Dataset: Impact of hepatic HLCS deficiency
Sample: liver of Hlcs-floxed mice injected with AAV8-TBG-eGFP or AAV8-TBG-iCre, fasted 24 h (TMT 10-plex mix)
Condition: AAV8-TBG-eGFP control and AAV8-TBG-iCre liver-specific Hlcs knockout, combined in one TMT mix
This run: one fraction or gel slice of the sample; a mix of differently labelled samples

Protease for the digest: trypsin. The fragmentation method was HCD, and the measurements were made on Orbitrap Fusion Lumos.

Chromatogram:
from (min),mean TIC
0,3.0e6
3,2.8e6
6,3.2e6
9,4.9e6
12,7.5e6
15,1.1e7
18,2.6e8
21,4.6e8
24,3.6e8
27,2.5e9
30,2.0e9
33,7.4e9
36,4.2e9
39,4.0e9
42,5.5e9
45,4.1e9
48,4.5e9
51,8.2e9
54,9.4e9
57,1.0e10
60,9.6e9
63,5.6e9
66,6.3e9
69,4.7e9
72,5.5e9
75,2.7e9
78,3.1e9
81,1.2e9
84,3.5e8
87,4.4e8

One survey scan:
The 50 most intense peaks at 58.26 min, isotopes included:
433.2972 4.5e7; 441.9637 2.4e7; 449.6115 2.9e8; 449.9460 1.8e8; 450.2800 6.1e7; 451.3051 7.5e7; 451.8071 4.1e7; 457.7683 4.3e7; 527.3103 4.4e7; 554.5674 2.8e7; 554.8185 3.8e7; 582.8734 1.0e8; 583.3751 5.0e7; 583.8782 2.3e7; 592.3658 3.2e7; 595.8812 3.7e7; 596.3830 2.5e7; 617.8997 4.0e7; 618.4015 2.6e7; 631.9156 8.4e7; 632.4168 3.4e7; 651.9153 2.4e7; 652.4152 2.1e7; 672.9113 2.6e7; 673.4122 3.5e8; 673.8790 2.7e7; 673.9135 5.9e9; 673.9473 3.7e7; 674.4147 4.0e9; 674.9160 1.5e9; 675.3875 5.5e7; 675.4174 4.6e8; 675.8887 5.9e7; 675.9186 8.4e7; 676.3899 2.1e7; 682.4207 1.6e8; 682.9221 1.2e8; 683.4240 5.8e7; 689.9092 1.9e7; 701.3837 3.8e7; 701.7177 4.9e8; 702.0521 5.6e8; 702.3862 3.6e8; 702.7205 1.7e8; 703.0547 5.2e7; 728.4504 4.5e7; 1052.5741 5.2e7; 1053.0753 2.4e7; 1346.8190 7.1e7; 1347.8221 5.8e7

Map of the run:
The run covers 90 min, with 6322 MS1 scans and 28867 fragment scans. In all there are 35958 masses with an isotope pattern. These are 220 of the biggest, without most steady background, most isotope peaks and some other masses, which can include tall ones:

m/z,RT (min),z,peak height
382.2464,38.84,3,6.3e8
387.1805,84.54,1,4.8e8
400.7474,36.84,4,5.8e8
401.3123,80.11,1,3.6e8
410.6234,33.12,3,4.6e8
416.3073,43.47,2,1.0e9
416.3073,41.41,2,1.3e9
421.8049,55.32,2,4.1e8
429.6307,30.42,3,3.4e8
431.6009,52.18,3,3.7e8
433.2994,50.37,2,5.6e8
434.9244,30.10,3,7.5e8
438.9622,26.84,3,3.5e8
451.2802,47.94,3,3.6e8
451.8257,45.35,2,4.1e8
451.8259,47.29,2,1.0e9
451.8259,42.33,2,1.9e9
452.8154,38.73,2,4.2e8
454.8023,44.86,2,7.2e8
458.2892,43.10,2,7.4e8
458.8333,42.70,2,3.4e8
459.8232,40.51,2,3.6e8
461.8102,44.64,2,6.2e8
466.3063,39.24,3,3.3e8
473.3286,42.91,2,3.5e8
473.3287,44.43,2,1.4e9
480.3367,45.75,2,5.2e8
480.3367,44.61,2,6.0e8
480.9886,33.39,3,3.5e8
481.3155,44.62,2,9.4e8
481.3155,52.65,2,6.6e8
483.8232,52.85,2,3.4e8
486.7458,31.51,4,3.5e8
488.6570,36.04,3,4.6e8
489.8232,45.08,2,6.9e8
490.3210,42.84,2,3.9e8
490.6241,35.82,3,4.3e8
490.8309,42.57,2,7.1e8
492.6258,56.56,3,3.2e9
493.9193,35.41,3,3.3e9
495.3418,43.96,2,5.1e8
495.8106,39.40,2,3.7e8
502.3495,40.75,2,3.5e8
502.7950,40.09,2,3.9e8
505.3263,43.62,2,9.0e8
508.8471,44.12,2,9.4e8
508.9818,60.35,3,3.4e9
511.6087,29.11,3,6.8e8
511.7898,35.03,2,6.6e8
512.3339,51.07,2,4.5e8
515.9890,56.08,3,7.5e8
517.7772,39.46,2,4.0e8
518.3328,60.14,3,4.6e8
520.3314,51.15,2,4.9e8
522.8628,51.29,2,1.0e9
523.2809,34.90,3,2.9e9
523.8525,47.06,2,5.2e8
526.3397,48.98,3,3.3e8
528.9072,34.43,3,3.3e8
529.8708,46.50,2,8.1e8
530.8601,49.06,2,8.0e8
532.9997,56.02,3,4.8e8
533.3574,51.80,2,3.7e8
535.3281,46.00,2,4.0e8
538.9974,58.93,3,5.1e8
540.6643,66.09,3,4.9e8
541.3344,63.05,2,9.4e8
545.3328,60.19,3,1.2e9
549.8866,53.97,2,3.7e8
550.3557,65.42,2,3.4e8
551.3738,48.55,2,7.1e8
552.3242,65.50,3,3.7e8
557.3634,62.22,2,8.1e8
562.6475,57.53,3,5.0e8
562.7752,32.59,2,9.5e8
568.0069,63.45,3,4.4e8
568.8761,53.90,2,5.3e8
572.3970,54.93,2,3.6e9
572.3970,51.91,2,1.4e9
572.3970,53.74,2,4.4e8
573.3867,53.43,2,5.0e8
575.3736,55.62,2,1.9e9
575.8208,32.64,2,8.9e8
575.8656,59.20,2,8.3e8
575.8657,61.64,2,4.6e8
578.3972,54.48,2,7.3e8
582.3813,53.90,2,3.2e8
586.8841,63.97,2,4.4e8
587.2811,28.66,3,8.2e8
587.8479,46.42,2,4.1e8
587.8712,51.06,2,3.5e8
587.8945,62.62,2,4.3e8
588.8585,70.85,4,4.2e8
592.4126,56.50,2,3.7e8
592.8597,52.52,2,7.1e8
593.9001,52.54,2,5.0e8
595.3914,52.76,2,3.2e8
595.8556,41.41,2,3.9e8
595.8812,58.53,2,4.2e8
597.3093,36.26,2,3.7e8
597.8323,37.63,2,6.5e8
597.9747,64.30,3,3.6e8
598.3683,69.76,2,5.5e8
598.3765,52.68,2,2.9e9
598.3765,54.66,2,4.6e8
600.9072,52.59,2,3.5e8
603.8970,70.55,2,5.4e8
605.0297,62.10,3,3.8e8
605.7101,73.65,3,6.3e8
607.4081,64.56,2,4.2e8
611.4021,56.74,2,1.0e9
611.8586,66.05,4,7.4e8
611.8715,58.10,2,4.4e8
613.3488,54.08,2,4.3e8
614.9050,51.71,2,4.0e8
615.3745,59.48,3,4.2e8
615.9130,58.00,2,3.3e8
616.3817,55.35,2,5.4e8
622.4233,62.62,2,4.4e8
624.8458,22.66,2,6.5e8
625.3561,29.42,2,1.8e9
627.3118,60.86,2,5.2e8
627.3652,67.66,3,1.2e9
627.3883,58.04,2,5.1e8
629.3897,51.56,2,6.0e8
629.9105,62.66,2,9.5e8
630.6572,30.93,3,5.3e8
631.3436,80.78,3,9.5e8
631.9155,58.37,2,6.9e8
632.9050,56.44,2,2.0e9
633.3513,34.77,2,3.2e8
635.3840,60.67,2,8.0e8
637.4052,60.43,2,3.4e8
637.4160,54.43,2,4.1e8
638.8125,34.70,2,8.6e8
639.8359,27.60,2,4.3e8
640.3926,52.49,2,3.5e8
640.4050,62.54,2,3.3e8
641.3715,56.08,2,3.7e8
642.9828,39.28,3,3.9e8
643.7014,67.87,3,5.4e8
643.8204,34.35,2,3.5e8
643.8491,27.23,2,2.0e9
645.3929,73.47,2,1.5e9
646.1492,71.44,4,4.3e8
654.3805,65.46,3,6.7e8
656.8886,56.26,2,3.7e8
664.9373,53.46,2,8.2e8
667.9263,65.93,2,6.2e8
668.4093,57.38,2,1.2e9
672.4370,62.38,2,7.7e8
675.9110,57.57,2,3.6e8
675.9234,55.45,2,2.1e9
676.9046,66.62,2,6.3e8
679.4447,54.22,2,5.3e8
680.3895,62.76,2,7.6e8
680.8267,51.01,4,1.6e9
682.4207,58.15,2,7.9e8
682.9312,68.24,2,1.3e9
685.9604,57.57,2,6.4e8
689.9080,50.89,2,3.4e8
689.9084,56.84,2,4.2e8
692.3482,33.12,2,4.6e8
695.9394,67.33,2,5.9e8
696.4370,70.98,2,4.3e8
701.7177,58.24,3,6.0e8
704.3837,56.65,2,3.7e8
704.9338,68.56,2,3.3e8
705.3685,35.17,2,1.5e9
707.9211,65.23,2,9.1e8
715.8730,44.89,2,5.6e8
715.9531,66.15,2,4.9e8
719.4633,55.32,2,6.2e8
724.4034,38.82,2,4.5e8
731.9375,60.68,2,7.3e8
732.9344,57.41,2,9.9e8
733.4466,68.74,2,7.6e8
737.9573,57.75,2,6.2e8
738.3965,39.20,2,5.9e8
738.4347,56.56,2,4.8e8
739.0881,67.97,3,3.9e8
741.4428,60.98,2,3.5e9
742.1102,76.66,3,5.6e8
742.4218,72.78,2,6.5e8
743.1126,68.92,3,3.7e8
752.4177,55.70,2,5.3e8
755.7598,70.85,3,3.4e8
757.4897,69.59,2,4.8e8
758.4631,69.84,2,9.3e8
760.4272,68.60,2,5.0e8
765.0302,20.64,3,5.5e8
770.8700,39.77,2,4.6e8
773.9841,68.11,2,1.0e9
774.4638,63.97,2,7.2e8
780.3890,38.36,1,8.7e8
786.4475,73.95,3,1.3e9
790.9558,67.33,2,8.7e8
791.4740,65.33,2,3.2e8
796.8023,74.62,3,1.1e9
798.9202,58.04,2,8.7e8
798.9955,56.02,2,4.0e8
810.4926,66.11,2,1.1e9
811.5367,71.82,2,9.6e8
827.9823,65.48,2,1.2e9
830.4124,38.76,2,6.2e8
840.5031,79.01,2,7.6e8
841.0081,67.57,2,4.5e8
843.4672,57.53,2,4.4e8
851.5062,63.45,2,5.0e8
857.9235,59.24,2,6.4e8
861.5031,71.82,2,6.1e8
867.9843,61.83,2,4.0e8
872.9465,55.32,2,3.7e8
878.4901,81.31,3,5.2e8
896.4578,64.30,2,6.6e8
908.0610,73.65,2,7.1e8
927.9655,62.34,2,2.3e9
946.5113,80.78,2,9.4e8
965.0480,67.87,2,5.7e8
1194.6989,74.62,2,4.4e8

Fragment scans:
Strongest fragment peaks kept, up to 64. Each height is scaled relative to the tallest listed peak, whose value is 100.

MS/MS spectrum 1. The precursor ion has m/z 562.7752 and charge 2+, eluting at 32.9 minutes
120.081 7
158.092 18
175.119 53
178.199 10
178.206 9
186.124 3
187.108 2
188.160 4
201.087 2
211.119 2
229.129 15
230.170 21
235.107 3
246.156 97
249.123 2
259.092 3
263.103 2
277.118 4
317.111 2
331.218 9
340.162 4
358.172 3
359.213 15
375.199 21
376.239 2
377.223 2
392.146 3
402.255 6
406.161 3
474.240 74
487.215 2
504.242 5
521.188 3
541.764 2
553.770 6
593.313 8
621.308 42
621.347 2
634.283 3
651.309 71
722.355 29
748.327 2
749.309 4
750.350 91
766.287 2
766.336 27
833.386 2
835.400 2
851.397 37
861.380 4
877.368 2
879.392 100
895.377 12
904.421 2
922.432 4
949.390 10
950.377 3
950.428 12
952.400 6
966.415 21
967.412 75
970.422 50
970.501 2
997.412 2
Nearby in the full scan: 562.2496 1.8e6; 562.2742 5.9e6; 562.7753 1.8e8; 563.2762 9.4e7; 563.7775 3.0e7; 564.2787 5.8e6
Identified fragments:
175.119,y1 +R
246.156,y2 +A
375.199,y3 +E
504.242,y4 +E
651.309,y5 +F
766.336,y6 +D
359.213,b1 +(+229.16)-E
474.240,b2 +D
621.308,b3 +F
750.350,b4 +E
879.392,b5 +E
950.428,b6 +A
158.092,y1-NH3
229.129,y2-NH3
358.172,y3-NH3
487.215,y4-NH3
634.283,y5-NH3
748.327,y6-H2O
749.309,y6-NH3
861.380,b5-H2O
331.218,a1
593.313,a3
722.355,a4
851.397,a5
922.432,a6
553.770,prec-H2O(2+)
201.087,internal EA
235.107,internal DF-CO
249.123,internal FE-CO
259.092,internal EE
263.103,internal DF
277.118,internal FE
392.146,internal DFE
406.161,internal FEE
521.188,internal DFEE
120.081,immonium F
230.170,tag ion
Top hit: (+229.16)-EDFEEAR, high

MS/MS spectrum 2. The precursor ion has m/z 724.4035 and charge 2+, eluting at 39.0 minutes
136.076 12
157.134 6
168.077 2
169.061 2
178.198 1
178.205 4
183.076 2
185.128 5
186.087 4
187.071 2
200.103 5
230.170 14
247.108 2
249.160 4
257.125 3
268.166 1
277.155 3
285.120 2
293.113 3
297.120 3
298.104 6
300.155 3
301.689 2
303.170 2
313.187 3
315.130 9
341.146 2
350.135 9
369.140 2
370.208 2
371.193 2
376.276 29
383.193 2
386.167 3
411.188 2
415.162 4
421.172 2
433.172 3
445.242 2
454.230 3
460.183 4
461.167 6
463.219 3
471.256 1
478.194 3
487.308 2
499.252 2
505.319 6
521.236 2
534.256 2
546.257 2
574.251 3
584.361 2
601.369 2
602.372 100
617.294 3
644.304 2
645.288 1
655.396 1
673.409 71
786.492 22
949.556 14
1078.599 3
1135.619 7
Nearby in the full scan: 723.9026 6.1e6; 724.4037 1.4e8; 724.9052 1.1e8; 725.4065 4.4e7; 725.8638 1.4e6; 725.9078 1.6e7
Identified fragments:
376.276,y1 +K(+229.16)
505.319,y2 +E
602.372,y3 +P
673.409,y4 +A
786.492,y5 +I
949.556,y6 +Y
1078.599,y7 +E
1135.619,y8 +G
185.128,b2 +LA
313.187,b3 +Q
370.208,b4 +G
499.252,b5 +E
487.308,y2-H2O
584.361,y3-H2O
655.396,y4-H2O
644.304,b6-H2O
645.288,b6-NH3
157.134,a2
471.256,a5
169.061,internal GE-H2O
186.087,internal QG
187.071,internal GE
200.103,internal AQ
249.160,internal YI-CO
257.125,internal AQG
277.155,internal YI
293.113,internal EY
297.120,internal QGE-H2O
315.130,internal QGE
350.135,internal GEY
386.167,internal AQGE
445.242,internal YIAP
463.219,internal GEYI
478.194,internal QGEY
136.076,immonium Y
230.170,tag ion
Top hit: LAQGEYIAPEK(+229.16), high

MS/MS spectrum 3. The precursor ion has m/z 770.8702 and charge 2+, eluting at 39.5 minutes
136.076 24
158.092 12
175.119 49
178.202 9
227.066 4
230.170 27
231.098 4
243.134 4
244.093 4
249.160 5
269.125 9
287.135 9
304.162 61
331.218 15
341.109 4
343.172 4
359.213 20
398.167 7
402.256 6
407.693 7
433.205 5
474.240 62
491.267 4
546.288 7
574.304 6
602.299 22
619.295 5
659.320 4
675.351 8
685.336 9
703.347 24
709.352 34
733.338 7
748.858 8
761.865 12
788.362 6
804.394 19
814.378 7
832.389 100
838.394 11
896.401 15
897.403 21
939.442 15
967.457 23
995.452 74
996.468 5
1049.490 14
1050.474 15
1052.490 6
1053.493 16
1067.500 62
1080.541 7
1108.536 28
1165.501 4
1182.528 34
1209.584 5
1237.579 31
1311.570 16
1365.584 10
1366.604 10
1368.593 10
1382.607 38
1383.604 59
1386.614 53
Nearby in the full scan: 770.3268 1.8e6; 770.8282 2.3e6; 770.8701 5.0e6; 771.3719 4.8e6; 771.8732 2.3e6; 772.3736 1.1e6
Identified fragments:
175.119,y1 +R
304.162,y2 +E
433.205,y3 +E
546.288,y4 +L
709.352,y5 +Y
838.394,y6 +E
939.442,y7 +T
1067.500,y8 +Q
1182.528,y9 +D
359.213,b1 +(+229.16)-E
474.240,b2 +D
602.299,b3 +Q
703.347,b4 +T
832.389,b5 +E
995.452,b6 +Y
1108.536,b7 +L
1237.579,b8 +E
158.092,y1-NH3
287.135,y2-NH3
1049.490,y8-H2O
1050.474,y8-NH3
1165.501,y9-NH3
685.336,b4-H2O
814.378,b5-H2O
331.218,a1
574.304,a3
675.351,a4
804.394,a5
967.457,a6
1080.541,a7
1209.584,a8
761.865,prec-H2O(2+)
231.098,internal TE
243.134,internal LE
244.093,internal DQ
136.076,immonium Y
230.170,tag ion
Top hit: (+229.16)-EDQTEYLEER, high

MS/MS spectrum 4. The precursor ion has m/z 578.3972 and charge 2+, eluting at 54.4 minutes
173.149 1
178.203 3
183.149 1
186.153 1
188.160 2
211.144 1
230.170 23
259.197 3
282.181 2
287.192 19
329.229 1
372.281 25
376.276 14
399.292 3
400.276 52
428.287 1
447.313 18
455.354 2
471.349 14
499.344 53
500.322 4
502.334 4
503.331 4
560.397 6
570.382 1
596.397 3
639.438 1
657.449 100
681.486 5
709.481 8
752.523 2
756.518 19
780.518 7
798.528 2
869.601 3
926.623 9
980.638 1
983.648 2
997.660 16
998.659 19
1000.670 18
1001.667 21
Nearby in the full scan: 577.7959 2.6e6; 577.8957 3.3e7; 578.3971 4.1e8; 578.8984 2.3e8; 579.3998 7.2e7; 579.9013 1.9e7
Identified fragments:
376.276,y1 +K(+229.16)
447.313,y2 +A
560.397,y3 +L
657.449,y4 +P
329.229,y4(2+)
756.518,y5 +V
869.601,y6 +I
287.192,b1 +(+229.16)-G
400.276,b2 +I
499.344,b3 +V
596.397,b4 +P
709.481,b5 +L
780.518,b6 +A
639.438,y4-H2O
259.197,a1
372.281,a2
471.349,a3
681.486,a5
752.523,a6
183.149,internal PL-CO
211.144,internal PL
282.181,internal PLA
230.170,tag ion
Top hit: (+229.16)-GIVPLAK(+229.16), high

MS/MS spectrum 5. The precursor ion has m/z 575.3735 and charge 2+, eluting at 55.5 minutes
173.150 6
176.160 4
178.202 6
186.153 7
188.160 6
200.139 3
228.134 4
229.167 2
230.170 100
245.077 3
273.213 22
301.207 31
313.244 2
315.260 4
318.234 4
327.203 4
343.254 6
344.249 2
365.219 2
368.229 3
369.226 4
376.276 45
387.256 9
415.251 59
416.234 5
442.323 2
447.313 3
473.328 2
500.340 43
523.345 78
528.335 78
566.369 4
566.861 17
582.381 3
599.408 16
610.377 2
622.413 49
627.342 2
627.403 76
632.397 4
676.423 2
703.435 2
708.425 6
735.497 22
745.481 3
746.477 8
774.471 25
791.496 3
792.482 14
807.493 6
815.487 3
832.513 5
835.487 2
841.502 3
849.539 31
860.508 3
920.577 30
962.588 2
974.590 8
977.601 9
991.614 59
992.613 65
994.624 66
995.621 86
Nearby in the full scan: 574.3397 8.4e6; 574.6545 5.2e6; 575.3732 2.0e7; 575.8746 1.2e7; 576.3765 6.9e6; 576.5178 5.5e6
Identified fragments:
376.276,y1 +K(+229.16)
447.313,y2 +A
708.425,y5 +GGF
807.493,y6 +V
343.254,b1 +(+229.16)-L
442.323,b2 +V
703.435,b5 +GGF
774.471,b6 +A
315.260,a1
746.477,a6
566.369,prec-H2O(2+)
566.861,prec-NH3(2+)
230.170,tag ion
Top hit: (+229.16)-LVGGFAK(+229.16), fairly high

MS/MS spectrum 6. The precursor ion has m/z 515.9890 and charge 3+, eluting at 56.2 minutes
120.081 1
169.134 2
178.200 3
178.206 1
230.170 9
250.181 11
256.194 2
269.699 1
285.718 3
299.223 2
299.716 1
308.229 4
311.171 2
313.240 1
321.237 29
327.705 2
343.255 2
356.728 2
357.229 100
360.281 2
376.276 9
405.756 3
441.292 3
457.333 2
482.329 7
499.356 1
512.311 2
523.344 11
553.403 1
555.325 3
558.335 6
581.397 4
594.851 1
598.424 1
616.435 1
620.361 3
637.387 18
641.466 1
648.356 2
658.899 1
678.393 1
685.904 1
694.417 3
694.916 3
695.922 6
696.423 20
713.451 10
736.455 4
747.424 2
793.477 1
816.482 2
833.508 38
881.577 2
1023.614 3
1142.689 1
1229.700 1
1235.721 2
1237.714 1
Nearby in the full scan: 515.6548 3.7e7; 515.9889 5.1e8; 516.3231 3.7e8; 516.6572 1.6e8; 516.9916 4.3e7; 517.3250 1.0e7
Identified fragments:
376.276,y1 +K(+229.16)
523.344,y2 +F
637.387,y3 +N
736.455,y4 +V
833.508,y5 +P
343.255,b1 +(+229.16)-L
499.356,b2 +R
250.181,b2(2+)
598.424,b3 +V
299.716,b3(2+)
713.451,b4 +D
357.229,b4(2+)
405.756,b5(2+) +P
1023.614,b7 +VN
512.311,b7(2+)
620.361,y3-NH3
816.482,y5-NH3
482.329,b2-NH3
581.397,b3-NH3
696.423,b4-NH3
793.477,b5-NH3
311.171,internal PVN
120.081,immonium F
230.170,tag ion
Top hit: (+229.16)-LRVDPVNFK(+229.16), high

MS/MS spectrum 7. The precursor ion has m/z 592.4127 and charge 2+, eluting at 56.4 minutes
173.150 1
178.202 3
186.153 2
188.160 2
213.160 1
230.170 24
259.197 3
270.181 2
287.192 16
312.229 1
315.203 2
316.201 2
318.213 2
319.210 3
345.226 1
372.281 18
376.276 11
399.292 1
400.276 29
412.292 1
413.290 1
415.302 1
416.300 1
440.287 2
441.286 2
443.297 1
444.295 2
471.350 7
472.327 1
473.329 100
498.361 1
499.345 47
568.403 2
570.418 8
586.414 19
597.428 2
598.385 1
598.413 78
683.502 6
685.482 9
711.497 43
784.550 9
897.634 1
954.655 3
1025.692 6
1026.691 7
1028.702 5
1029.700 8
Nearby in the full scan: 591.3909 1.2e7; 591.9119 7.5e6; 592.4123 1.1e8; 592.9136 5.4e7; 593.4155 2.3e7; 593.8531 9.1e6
Identified fragments:
376.276,y1 +K(+229.16)
473.329,y2 +P
586.414,y3 +I
685.482,y4 +V
784.550,y5 +V
897.634,y6 +I
287.192,b1 +(+229.16)-G
400.276,b2 +I
499.345,b3 +V
598.413,b4 +V
711.497,b5 +I
568.403,y3-H2O
259.197,a1
372.281,a2
471.350,a3
570.418,a4
683.502,a5
213.160,internal IV
312.229,internal IVV
230.170,tag ion
Top hit: (+229.16)-GIVVIPK(+229.16), fairly high; (+229.16)-GLVVLPK(+229.16), very low
The sequence fits with Ile and with Leu.

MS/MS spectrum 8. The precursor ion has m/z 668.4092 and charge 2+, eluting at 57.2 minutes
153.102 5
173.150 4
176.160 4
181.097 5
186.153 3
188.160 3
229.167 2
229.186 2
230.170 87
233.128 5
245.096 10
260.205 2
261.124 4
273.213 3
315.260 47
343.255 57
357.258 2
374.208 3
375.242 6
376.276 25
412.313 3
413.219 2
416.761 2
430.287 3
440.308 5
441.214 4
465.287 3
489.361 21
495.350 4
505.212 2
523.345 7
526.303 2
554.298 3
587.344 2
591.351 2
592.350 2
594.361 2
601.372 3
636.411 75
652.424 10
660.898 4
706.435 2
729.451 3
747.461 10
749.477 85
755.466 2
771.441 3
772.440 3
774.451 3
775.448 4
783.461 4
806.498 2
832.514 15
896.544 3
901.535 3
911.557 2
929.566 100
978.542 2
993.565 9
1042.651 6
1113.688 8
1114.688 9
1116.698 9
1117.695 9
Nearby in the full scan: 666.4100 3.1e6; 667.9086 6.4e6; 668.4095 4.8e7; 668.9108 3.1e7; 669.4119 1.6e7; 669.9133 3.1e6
Identified fragments:
376.276,y1 +K(+229.16)
489.361,y2 +L
652.424,y3 +Y
749.477,y4 +P
375.242,y4(2+)
993.565,y6 +PM(+15.99)
343.255,b1 +(+229.16)-L
440.308,b2 +P
587.344,b3 +M(+15.99)
832.514,y5-CH4SO
929.566,y6-CH4SO
523.345,b3-CH4SO
783.461,b5-CH4SO
896.544,b6-CH4SO
315.260,a1
412.313,a2
636.411,prec-CH4SO(2+)
374.208,internal PYL
505.212,internal PM(+15.99)PY
230.170,tag ion
Top hit: (+229.16)-LPM(+15.99)PYLK(+229.16), high

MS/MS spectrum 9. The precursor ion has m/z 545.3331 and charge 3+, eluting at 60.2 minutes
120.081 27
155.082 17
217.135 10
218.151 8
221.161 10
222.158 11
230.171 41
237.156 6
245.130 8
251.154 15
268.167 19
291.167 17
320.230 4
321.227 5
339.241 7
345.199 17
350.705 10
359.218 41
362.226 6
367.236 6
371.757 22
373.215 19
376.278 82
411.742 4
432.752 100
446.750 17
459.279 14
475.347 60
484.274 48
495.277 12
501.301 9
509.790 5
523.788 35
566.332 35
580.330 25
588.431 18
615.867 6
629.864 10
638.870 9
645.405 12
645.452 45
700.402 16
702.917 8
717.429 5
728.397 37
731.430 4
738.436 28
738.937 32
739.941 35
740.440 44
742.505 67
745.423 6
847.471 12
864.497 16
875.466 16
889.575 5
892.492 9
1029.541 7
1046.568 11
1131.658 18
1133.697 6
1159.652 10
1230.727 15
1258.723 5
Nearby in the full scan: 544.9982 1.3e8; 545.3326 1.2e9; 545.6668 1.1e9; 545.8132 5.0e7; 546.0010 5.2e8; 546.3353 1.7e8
Identified fragments:
376.278,y1 +K(+229.16)
475.347,y2 +V
588.431,y3 +L
645.452,y4 +G
742.505,y5 +P
371.757,y5(2+)
889.575,y6 +F
1133.697,y8 +PF
645.405,y9(2+) +R
345.199,b1 +(+229.16)-D
501.301,b2 +R
251.154,b2(2+)
745.423,b4 +PF
373.215,b4(2+)
892.492,b5 +F
446.750,b5(2+)
495.277,b6(2+) +P
1046.568,b7 +G
523.788,b7(2+)
1159.652,b8 +L
580.330,b8(2+)
1258.723,b9 +V
629.864,b9(2+)
484.274,b2-NH3
291.167,b3-NH3(2+)
728.397,b4-NH3
875.466,b5-NH3
1029.541,b7-NH3
717.429,a4
864.497,a5
1131.658,a8
1230.727,a9
155.082,internal PG
217.135,internal PF-CO
245.130,internal PF
268.167,internal PGL
367.236,internal PGLV
120.081,immonium F
230.171,tag ion
Top hit: (+229.16)-DRPFFPGLVK(+229.16), high

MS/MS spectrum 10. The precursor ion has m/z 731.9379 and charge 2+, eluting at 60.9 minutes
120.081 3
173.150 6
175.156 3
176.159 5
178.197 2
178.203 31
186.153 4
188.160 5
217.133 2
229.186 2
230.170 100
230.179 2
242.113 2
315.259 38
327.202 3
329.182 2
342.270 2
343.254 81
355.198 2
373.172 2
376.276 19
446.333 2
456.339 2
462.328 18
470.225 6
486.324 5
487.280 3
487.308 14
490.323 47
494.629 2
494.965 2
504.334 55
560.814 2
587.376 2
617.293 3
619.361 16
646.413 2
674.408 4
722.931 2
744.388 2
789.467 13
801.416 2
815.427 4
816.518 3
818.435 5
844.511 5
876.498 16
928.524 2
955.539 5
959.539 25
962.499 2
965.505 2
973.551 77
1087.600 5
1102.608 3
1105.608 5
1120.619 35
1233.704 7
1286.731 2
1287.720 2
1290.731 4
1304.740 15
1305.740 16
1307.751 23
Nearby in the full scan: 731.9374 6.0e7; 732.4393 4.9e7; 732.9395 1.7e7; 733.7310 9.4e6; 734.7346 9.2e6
Identified fragments:
376.276,y1 +K(+229.16)
504.334,y2 +Q
619.361,y3 +D
789.467,y5 +GL
876.498,y6 +S
973.551,y7 +P
487.280,y7(2+)
1120.619,y8 +F
560.814,y8(2+)
343.254,b1 +(+229.16)-L
490.323,b2 +F
587.376,b3 +P
674.408,b4 +S
844.511,b6 +GL
959.539,b7 +D
1087.600,b8 +Q
486.324,y2-H2O
487.308,y2-NH3
955.539,y7-H2O
1102.608,y8-H2O
315.259,a1
462.328,a2
646.413,a4
816.518,a6
722.931,prec-H2O(2+)
242.113,internal PSG
355.198,internal PSGL
373.172,internal SGLD
470.225,internal PSGLD
120.081,immonium F
230.170,tag ion
Top hit: (+229.16)-LFPSGLDQK(+229.16), high

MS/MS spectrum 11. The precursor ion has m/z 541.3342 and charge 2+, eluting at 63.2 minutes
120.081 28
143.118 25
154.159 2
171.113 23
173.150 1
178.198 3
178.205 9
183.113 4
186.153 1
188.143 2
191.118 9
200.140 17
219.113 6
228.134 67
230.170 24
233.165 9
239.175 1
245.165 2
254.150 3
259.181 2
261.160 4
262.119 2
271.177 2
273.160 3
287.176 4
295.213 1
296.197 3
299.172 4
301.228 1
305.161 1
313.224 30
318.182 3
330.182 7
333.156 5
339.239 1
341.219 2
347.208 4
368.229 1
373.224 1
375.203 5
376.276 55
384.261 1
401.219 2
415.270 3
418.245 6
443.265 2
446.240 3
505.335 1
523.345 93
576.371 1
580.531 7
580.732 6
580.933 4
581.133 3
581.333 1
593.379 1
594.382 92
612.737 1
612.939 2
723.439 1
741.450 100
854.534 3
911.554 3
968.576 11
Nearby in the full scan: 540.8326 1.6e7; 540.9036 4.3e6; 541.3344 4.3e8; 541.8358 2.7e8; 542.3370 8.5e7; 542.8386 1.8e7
Identified fragments:
376.276,y1 +K(+229.16)
523.345,y2 +F
594.382,y3 +A
741.450,y4 +F
854.534,y5 +I
911.554,y6 +G
968.576,y7 +G
171.113,b2 +IG
228.134,b3 +G
341.219,b4 +I
505.335,y2-H2O
576.371,y3-H2O
723.439,y4-H2O
143.118,a2
200.140,a3
313.224,a4
191.118,internal FA-CO
219.113,internal FA
233.165,internal IF-CO
261.160,internal IF
318.182,internal GIF
375.203,internal GGIF
120.081,immonium F
230.170,tag ion
Top hit: IGGIFAFK(+229.16), high

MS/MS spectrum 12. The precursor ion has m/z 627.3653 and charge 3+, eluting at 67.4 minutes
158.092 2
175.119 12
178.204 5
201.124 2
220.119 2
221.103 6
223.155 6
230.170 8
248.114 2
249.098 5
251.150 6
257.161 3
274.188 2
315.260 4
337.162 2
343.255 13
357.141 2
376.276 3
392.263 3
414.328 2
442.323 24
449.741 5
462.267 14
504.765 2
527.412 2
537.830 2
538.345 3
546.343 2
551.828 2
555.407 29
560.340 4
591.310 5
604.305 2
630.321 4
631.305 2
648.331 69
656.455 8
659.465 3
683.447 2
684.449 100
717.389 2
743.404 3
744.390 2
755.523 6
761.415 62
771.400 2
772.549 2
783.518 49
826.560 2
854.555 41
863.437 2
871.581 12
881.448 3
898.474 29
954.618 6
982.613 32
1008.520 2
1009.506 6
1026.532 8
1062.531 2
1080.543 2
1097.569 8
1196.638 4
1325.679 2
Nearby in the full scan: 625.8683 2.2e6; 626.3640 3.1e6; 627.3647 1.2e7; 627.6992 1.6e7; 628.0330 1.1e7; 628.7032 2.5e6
Identified fragments:
175.119,y1 +R
274.188,y2 +V
462.267,y4 +ST
591.310,y5 +E
648.331,y6 +G
761.415,y7 +L
898.474,y8 +H
449.741,y8(2+)
1026.532,y9 +Q
1097.569,y10 +A
1196.638,y11 +V
1325.679,y12 +E
343.255,b1 +(+229.16)-L
442.323,b2 +V
555.407,b3 +L
684.449,b4 +E
783.518,b5 +V
854.555,b6 +A
982.613,b7 +Q
560.340,b8(2+) +H
158.092,y1-NH3
257.161,y2-NH3
630.321,y6-H2O
631.305,y6-NH3
743.404,y7-H2O
744.390,y7-NH3
881.448,y8-NH3
1008.520,y9-H2O
1009.506,y9-NH3
504.765,y9-H2O(2+)
1080.543,y10-NH3
551.828,b8-NH3(2+)
315.260,a1
414.328,a2
527.412,a3
656.455,a4
755.523,a5
826.560,a6
954.618,a7
201.124,internal TV
223.155,internal HL-CO
251.150,internal HL
337.162,internal AQH
230.170,tag ion
Top hit: (+229.16)-LVLEVAQHLGESTVR, high

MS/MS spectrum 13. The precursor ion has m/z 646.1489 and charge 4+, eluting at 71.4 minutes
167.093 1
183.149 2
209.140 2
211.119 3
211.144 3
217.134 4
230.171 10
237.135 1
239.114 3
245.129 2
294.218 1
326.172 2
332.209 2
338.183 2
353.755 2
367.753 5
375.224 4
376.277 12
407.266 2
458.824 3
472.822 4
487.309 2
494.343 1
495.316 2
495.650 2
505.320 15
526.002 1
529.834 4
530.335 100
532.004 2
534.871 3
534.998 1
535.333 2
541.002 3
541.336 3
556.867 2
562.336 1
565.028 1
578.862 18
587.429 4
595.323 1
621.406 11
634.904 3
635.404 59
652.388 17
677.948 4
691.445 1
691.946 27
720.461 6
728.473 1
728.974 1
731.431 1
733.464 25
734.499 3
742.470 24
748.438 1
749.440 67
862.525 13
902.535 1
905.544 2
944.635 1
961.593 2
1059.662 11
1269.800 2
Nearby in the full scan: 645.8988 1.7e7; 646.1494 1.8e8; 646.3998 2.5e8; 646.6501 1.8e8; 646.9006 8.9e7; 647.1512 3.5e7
Identified fragments:
376.277,y1 +K(+229.16)
505.320,y2 +E
652.388,y3 +F
749.440,y4 +P
375.224,y4(2+)
862.525,y5 +L
961.593,y6 +V
587.429,b1 +(+229.16)-K(+229.16)
294.218,b1(2+)
734.499,b2 +F
367.753,b2(2+)
944.635,b4 +PL
472.822,b4(2+)
1059.662,b5 +D
530.335,b5(2+)
578.862,b6(2+) +P
1269.800,b7 +L
635.404,b7(2+)
691.946,b8(2+) +I
742.470,b9(2+) +T
541.002,b10(3+) +H
487.309,y2-H2O
731.431,y4-H2O
733.464,b9-H2O(2+)
183.149,internal PL-CO
209.140,internal HV-CO
211.119,internal TH-CO
211.144,internal PL
217.134,internal FP-CO
237.135,internal HV
239.114,internal TH
245.129,internal FP
326.172,internal PLD
338.183,internal THV
562.336,internal PLITH
230.171,tag ion
541.336,b10(3+) 13C
Top hit: (+229.16)-K(+229.16)FPLDPLITHVLPFEK(+229.16), high

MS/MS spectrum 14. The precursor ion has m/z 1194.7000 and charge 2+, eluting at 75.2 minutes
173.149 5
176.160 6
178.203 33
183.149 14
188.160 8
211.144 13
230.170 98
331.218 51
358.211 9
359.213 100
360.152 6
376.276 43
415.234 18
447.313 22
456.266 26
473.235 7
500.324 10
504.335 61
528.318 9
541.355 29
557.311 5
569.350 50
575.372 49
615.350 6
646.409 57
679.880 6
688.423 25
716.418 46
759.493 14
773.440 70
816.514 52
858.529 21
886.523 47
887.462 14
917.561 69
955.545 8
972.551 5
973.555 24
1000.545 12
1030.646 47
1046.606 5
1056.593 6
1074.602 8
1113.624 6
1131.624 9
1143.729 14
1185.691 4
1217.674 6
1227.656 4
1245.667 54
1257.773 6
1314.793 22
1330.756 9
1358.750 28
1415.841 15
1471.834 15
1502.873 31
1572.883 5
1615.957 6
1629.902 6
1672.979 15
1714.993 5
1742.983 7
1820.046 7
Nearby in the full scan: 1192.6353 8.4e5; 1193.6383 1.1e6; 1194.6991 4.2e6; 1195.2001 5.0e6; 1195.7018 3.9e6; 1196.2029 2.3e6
Identified fragments:
376.276,y1 +K(+229.16)
447.313,y2 +A
504.335,y3 +G
575.372,y4 +A
646.409,y5 +A
759.493,y6 +L
816.514,y7 +G
917.561,y8 +T
1030.646,y9 +I
1143.729,y10 +I
1257.773,y11 +N
1314.793,y12 +G
1415.841,y13 +T
1502.873,y14 +S
1615.957,y15 +I
1672.979,y16 +G
1820.046,y17 +F
359.213,b1 +(+229.16)-E
456.266,b2 +P
569.350,b3 +L
716.418,b4 +F
773.440,b5 +G
886.523,b6 +I
973.555,b7 +S
1074.602,b8 +T
1131.624,b9 +G
1245.667,b10 +N
1358.750,b11 +I
1471.834,b12 +I
1572.883,b13 +T
1629.902,b14 +G
1742.983,b15 +L
955.545,b7-H2O
1056.593,b8-H2O
1113.624,b9-H2O
1227.656,b10-H2O
331.218,a1
541.355,a3
688.423,a4
858.529,a6
1046.606,a8
1217.674,a10
1330.756,a11
1714.993,a15
1185.691,prec-H2O(2+)
183.149,internal PL-CO
211.144,internal PL
358.211,internal PLF
360.152,internal STGN
415.234,internal PLFG
528.318,internal PLFGI
615.350,internal PLFGIS
230.170,tag ion
Top hit: (+229.16)-EPLFGISTGNIITGLAAGAK(+229.16), high

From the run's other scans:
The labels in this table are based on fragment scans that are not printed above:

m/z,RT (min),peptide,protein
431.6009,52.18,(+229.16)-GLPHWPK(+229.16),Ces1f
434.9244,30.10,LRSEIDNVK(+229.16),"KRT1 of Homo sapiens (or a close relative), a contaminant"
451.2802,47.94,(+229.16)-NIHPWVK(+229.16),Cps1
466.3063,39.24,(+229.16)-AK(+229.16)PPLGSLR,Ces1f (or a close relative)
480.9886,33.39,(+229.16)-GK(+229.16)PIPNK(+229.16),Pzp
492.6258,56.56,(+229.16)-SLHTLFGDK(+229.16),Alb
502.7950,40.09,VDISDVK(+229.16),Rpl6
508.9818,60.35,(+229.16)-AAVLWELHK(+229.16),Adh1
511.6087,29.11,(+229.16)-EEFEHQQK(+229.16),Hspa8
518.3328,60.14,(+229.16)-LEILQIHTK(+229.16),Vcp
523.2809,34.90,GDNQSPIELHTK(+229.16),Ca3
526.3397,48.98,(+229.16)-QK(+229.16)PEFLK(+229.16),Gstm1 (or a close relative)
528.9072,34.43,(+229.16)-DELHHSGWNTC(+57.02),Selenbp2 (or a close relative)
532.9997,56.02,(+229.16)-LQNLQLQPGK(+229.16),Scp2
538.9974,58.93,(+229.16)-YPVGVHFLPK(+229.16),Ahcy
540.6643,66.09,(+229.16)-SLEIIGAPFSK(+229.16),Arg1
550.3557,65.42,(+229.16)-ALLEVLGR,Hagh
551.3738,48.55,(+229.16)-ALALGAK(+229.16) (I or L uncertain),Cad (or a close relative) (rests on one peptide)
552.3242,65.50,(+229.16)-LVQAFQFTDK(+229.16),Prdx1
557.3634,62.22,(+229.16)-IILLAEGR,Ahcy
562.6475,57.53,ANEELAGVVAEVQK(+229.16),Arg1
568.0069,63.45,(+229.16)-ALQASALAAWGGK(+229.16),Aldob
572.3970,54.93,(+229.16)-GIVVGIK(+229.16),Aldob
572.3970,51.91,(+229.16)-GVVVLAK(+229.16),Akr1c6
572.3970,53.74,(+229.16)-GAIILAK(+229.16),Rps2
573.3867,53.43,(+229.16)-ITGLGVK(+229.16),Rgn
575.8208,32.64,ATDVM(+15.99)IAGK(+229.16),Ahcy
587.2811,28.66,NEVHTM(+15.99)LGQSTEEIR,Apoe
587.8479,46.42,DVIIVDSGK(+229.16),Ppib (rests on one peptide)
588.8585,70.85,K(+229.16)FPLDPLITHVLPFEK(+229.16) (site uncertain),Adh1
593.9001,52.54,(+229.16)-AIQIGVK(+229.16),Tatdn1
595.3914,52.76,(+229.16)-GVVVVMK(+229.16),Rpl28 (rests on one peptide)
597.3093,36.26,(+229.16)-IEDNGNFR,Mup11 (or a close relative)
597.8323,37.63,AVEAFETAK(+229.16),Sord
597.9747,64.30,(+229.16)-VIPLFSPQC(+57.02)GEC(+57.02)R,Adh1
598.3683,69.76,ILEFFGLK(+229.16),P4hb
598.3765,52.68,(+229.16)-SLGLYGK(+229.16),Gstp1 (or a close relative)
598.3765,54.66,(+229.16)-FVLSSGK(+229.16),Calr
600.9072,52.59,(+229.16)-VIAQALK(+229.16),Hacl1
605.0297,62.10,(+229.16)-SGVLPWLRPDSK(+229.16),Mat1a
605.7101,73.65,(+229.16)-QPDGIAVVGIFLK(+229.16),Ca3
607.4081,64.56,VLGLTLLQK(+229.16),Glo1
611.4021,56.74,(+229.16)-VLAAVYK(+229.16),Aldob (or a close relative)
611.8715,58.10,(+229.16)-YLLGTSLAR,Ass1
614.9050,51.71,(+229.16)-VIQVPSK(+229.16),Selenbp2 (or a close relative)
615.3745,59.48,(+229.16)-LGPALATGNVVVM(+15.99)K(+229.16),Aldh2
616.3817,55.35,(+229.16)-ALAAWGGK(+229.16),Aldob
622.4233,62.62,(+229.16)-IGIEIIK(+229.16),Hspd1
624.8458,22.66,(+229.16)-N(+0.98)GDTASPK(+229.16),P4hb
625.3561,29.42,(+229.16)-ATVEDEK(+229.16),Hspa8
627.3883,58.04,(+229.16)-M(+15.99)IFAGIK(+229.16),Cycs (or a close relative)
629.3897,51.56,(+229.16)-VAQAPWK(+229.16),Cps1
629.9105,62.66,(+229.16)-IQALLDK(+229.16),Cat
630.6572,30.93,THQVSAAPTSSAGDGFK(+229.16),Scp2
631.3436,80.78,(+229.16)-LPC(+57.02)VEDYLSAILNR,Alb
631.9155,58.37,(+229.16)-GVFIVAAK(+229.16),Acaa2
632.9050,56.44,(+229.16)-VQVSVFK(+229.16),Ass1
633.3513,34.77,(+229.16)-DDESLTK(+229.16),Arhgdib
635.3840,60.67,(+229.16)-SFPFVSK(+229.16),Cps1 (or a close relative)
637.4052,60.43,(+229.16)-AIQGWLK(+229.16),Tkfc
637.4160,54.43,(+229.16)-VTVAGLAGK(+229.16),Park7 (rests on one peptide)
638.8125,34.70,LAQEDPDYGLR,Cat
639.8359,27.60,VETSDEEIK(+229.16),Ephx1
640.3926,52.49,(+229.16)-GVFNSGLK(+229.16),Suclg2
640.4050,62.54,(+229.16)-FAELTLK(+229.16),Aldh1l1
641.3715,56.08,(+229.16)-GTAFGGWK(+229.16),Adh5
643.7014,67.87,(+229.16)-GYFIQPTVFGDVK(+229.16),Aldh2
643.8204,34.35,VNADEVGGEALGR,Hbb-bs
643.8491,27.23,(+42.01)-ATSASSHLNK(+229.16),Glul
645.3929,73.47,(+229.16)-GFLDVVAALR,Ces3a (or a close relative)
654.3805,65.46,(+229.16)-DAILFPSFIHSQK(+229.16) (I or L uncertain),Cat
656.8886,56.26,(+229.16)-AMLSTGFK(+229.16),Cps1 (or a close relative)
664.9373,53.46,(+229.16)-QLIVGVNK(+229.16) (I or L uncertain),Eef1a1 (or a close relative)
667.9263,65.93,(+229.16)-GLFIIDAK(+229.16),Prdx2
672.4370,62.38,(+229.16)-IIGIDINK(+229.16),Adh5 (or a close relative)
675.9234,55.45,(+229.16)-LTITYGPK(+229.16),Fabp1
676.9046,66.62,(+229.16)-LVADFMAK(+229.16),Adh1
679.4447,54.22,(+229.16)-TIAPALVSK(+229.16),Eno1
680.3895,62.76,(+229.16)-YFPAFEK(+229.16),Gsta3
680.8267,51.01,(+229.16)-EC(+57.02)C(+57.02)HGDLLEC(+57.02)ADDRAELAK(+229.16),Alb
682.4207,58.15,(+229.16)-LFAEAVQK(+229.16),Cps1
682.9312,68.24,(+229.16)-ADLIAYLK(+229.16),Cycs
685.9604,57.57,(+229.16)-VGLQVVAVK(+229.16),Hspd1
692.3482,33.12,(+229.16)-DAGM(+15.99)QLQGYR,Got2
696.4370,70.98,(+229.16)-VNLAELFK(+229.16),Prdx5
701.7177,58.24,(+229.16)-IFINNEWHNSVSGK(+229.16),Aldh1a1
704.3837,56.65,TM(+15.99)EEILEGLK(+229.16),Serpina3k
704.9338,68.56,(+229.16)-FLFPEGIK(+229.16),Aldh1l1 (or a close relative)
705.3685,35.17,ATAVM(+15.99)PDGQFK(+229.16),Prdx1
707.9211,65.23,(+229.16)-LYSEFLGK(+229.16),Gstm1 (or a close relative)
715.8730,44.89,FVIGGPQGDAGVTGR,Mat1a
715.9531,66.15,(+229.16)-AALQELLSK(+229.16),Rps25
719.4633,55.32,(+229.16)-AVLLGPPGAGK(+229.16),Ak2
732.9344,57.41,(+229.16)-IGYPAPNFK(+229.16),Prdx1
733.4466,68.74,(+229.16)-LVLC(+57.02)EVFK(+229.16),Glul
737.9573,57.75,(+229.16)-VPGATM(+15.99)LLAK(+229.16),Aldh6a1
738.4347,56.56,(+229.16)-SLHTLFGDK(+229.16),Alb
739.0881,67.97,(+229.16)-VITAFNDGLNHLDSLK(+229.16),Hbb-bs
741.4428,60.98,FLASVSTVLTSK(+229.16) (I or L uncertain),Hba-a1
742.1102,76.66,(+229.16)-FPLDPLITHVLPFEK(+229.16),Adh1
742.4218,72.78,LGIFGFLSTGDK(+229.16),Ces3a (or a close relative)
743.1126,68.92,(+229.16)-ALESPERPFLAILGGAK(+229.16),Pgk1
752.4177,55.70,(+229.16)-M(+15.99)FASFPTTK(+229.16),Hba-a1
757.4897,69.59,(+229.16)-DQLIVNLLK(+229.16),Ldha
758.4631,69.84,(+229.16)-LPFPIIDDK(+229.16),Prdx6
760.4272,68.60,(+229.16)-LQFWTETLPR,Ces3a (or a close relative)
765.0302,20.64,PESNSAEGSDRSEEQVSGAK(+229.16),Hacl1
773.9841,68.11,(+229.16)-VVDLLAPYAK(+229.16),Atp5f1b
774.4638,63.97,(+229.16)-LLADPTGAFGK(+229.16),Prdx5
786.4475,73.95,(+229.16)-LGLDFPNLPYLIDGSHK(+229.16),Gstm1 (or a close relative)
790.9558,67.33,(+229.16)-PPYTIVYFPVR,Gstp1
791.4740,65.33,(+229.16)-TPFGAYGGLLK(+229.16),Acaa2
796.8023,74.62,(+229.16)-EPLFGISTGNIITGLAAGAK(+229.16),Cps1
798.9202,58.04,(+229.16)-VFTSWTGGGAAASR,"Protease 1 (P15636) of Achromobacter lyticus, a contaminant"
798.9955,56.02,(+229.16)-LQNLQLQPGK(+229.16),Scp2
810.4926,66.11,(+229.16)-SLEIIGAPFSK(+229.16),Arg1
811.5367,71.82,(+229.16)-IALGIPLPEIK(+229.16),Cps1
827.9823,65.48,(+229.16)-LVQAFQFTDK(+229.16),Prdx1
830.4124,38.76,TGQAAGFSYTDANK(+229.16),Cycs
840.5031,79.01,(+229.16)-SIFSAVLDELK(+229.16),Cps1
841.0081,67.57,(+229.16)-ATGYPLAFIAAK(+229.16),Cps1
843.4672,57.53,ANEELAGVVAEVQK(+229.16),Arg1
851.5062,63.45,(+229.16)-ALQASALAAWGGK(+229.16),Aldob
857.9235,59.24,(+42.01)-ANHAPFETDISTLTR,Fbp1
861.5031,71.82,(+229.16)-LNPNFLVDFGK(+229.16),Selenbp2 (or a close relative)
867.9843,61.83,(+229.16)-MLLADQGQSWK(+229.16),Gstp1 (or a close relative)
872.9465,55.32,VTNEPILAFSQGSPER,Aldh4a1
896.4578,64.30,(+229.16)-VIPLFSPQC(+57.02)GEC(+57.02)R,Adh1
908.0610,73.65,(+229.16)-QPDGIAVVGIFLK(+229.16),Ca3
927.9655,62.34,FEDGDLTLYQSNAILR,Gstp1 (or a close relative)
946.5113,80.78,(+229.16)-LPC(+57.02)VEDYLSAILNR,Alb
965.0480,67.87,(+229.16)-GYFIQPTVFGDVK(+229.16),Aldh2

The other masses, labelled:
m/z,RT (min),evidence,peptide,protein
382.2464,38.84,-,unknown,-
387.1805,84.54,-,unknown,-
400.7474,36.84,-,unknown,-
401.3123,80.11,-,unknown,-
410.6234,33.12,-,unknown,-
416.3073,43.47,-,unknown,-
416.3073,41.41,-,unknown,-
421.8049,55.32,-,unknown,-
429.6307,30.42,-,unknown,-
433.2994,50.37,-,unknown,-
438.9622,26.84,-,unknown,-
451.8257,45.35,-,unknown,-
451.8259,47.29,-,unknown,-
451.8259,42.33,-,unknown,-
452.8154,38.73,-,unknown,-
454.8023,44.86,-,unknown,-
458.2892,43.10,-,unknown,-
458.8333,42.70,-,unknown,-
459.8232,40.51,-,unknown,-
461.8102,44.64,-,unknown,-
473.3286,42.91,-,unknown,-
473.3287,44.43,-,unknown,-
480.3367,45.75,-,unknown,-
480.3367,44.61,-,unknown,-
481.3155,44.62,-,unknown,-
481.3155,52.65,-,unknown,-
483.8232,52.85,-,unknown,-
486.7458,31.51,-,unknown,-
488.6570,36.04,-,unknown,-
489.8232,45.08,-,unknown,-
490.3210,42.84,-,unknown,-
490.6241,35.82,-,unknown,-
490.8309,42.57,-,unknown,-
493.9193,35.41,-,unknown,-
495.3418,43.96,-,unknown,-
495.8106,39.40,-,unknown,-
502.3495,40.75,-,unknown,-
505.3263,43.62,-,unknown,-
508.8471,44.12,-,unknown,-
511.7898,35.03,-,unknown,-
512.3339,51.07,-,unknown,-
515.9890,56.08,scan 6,(+229.16)-LRVDPVNFK(+229.16),Hba-a1 (or a close relative)
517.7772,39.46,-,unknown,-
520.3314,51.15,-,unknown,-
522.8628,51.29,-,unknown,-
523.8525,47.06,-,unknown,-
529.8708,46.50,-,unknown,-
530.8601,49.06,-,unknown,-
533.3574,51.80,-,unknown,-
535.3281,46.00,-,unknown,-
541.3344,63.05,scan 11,IGGIFAFK(+229.16),Scp2
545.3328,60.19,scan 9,(+229.16)-DRPFFPGLVK(+229.16),Nme1nme2
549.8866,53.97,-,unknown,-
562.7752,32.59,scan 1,(+229.16)-EDFEEAR,Ass1
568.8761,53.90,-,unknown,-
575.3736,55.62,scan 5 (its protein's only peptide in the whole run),(+229.16)-LVGGFAK(+229.16),Pggt1b (rests on one peptide)
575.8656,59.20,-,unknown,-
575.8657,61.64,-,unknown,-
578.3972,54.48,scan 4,(+229.16)-GIVPLAK(+229.16),Pdia3
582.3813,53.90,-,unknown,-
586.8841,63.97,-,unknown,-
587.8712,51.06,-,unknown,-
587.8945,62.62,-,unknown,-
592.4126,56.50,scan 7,(+229.16)-GIVVIPK(+229.16),Akr1d1
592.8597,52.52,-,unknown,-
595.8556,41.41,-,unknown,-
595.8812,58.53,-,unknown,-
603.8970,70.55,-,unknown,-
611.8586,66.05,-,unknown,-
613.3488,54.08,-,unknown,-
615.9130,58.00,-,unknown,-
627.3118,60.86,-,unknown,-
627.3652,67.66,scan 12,(+229.16)-LVLEVAQHLGESTVR,Atp5f1b
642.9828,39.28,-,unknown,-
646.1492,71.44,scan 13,(+229.16)-K(+229.16)FPLDPLITHVLPFEK(+229.16),Adh1
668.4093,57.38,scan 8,(+229.16)-LPM(+15.99)PYLK(+229.16),Selenbp2 (or a close relative)
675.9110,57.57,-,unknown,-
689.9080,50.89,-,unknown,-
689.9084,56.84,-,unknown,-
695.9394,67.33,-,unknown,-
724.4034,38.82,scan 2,LAQGEYIAPEK(+229.16),Acsl1 (or a close relative)
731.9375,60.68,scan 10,(+229.16)-LFPSGLDQK(+229.16),Calr
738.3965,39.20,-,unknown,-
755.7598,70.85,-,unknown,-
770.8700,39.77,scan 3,(+229.16)-EDQTEYLEER,Hsp90aa1 (or a close relative)
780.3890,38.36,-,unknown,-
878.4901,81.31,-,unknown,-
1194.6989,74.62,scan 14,(+229.16)-EPLFGISTGNIITGLAAGAK(+229.16),Cps1

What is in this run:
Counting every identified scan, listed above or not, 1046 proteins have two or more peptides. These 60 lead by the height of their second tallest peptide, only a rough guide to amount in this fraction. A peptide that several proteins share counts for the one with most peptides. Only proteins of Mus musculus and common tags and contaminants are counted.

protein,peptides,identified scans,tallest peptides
"Glutathione S-transferase P 1 (Gstp1, P19157)",10,110,2.9e9 2.3e9 8.7e8
"Albumin (Alb, P07724)",14,100,3.2e9 1.6e9 9.5e8
"Peroxiredoxin-1 (Prdx1, P35700)",8,24,1.5e9 1.2e9 9.9e8
"Fructose-bisphosphate aldolase B (Aldob, Q91Y97)",15,106,3.6e9 1.0e9 5.4e8
"Alcohol dehydrogenase 1 (Adh1, P00329)",13,79,3.4e9 1.0e9 6.6e8
"ATP synthase F(1) complex catalytic subunit beta, mitochondrial (Atp5f1b, P56480)",8,70,1.2e9 1.0e9 1.1e8
"Carbamoyl-phosphate synthase [ammonia], mitochondrial (Cps1, Q8C196)",44,333,1.1e9 9.6e8 8.0e8
"Argininosuccinate synthase (Ass1, P16460)",11,36,2.0e9 9.5e8 4.4e8
"Glutathione S-transferase Mu 1 (Gstm1, P10649)",10,37,1.3e9 9.1e8 7.4e8
"Catalase (Cat, P24270)",13,41,9.5e8 8.6e8 6.7e8
"Adenosylhomocysteinase (Ahcy, P50247)",6,16,8.9e8 8.1e8 5.1e8
"Glutamine synthetase (Glul, P15105)",5,21,2.0e9 7.6e8 6.4e7
"Alpha globin 1 (Hba-a1, Q91VB8)",13,203,3.5e9 7.5e8 5.3e8
"Keratin, type II cytoskeletal 1 (KRT1, P04264, Homo sapiens), a common contaminant",13,35,1.0e9 7.5e8 1.5e8
"Carbonic anhydrase 3 (Ca3, P16015)",10,81,2.9e9 7.1e8 2.0e8
"Heat shock cognate 71 kDa protein (Hspa8, P63017)",11,39,1.8e9 6.8e8 1.1e8
"Carboxylesterase 3A (Ces3a, Q63880)",12,43,1.5e9 6.5e8 5.0e8
"Cytochrome c, somatic (Cycs, P62897)",3,20,1.3e9 6.2e8 5.1e8
"Selenium-binding protein 2 (Selenbp2, Q63836)",13,40,1.2e9 6.1e8 4.0e8
"Aldehyde dehydrogenase, mitochondrial (Aldh2, P47738)",11,78,6.1e8 5.7e8 4.2e8
"Protein disulfide-isomerase (P4hb, P09103)",11,41,6.5e8 5.5e8 2.3e8
"Sterol carrier protein 2 (Scp2, P32020)",13,43,9.4e8 5.3e8 4.8e8
"Arginase-1 (Arg1, Q61176)",10,40,1.1e9 5.0e8 1.4e8
"Calreticulin (Calr, P14211)",12,19,7.3e8 4.6e8 2.1e8
"60 kDa heat shock protein, mitochondrial (Hspd1, P63038)",14,114,6.4e8 4.4e8 2.3e8
"Peroxiredoxin-5, mitochondrial (Prdx5, P99029)",5,12,7.2e8 4.3e8 5.6e7
"Beta-globin (Hbb-bs, A8DUK4)",13,54,5.9e9 3.9e8 3.5e8
"S-adenosylmethionine synthase isoform type-1 (Mat1a, Q91X83)",6,85,5.6e8 3.8e8 8.6e7
"Alcohol dehydrogenase class-3 (Adh5, P28474)",4,11,7.7e8 3.7e8 1.7e7
"2-hydroxyacyl-CoA lyase 1 (Hacl1, Q9QXE0)",14,59,5.5e8 3.5e8 1.7e8
"Cytosolic 10-formyltetrahydrofolate dehydrogenase (Aldh1l1, Q8R0Y6)",26,68,3.3e8 3.3e8 3.0e8
"Carboxylesterase 1F (Ces1f, Q91WU0)",11,40,3.7e8 3.3e8 3.9e7
"Nucleoside diphosphate kinase (Nme1nme2, E9PZF0)",7,20,1.2e9 3.3e8 2.4e8
"3-ketoacyl-CoA thiolase, mitochondrial (Acaa2, Q8BWT1)",7,25,6.9e8 3.2e8 5.4e7
"Phosphoglycerate kinase 1 (Pgk1, P09411)",6,21,3.7e8 3.0e8 3.4e7
"Fumarylacetoacetase (Fah, P35505)",9,43,3.2e8 2.8e8 7.6e7
"Estradiol 17 beta-dehydrogenase 5 (Akr1c6, P70694)",7,30,1.4e9 2.8e8 2.5e8
"Elongation factor 1-alpha 1 (Eef1a1, P10126)",5,15,8.2e8 2.8e8 1.6e8
"Heat shock protein HSP 90-alpha (Hsp90aa1, P07901)",9,22,4.6e8 2.7e8 3.6e7
"Fructose-1,6-bisphosphatase 1 (Fbp1, Q9QXD6)",8,48,6.4e8 2.6e8 2.2e8
"Adenylate kinase 2, mitochondrial (Ak2, Q9WTP6)",5,22,6.2e8 2.6e8 1.4e8
"Endoplasmic reticulum chaperone BiP (Hspa5, P20029)",4,15,2.8e8 2.6e8 1.3e7
"Electron transfer flavoprotein subunit alpha, mitochondrial (Etfa, Q99LC5)",6,24,2.4e8 2.3e8 1.6e8
"Triokinase/FMN cyclase (Tkfc, Q8VC30)",14,39,3.4e8 2.2e8 1.8e8
"Actin, cytoplasmic 2 (Actg1, P63260) (or a close relative)",2,12,4.3e8 2.2e8
"Glutamate dehydrogenase 1, mitochondrial (Glud1, P26443)",6,19,4.0e8 2.1e8 2.0e8
"Endoplasmin (Hsp90b1, P08113)",6,14,2.9e8 2.1e8 2.5e7
"Transaldolase (Taldo1, Q93092)",4,11,2.9e8 2.1e8 1.3e8
"Sorbitol dehydrogenase (Sord, Q64442)",11,48,6.5e8 1.9e8 6.1e7
"Long-chain-fatty-acid--CoA ligase 1 (Acsl1, P41216)",9,22,4.5e8 1.9e8 1.3e8
"Large ribosomal subunit protein uL30 (Rpl7, P14148)",7,19,2.3e8 1.9e8 1.6e8
"Thiosulfate sulfurtransferase (Tst, P52196)",6,17,2.0e8 1.9e8 6.1e7
"Keratin, type I cytoskeletal 9 (KRT9, P35527, Homo sapiens), a common contaminant",7,92,2.3e8 1.8e8 4.7e7
"Ornithine transcarbamylase, mitochondrial (Otc, P11725)",9,33,2.3e8 1.8e8 1.7e8
"Serotransferrin (Tf, Q921I1)",10,31,2.0e8 1.8e8 1.3e8
"3-ketoacyl-CoA thiolase B, peroxisomal (Acaa1b, Q8VCH0)",9,25,1.8e8 1.8e8 8.8e7
"Aspartate aminotransferase, mitochondrial (Got2, P05202)",10,17,4.6e8 1.8e8 4.6e7
"Eukaryotic translation initiation factor 5A-1 (Eif5a, P63242)",5,16,1.9e8 1.8e8 6.2e7
"Phosphoglycerate mutase 1 (Pgam1, Q9DBJ1)",4,15,2.0e8 1.8e8 1.2e8
"Thioredoxin-dependent peroxide reductase, mitochondrial (Prdx3, P20108)",2,9,2.1e8 1.8e8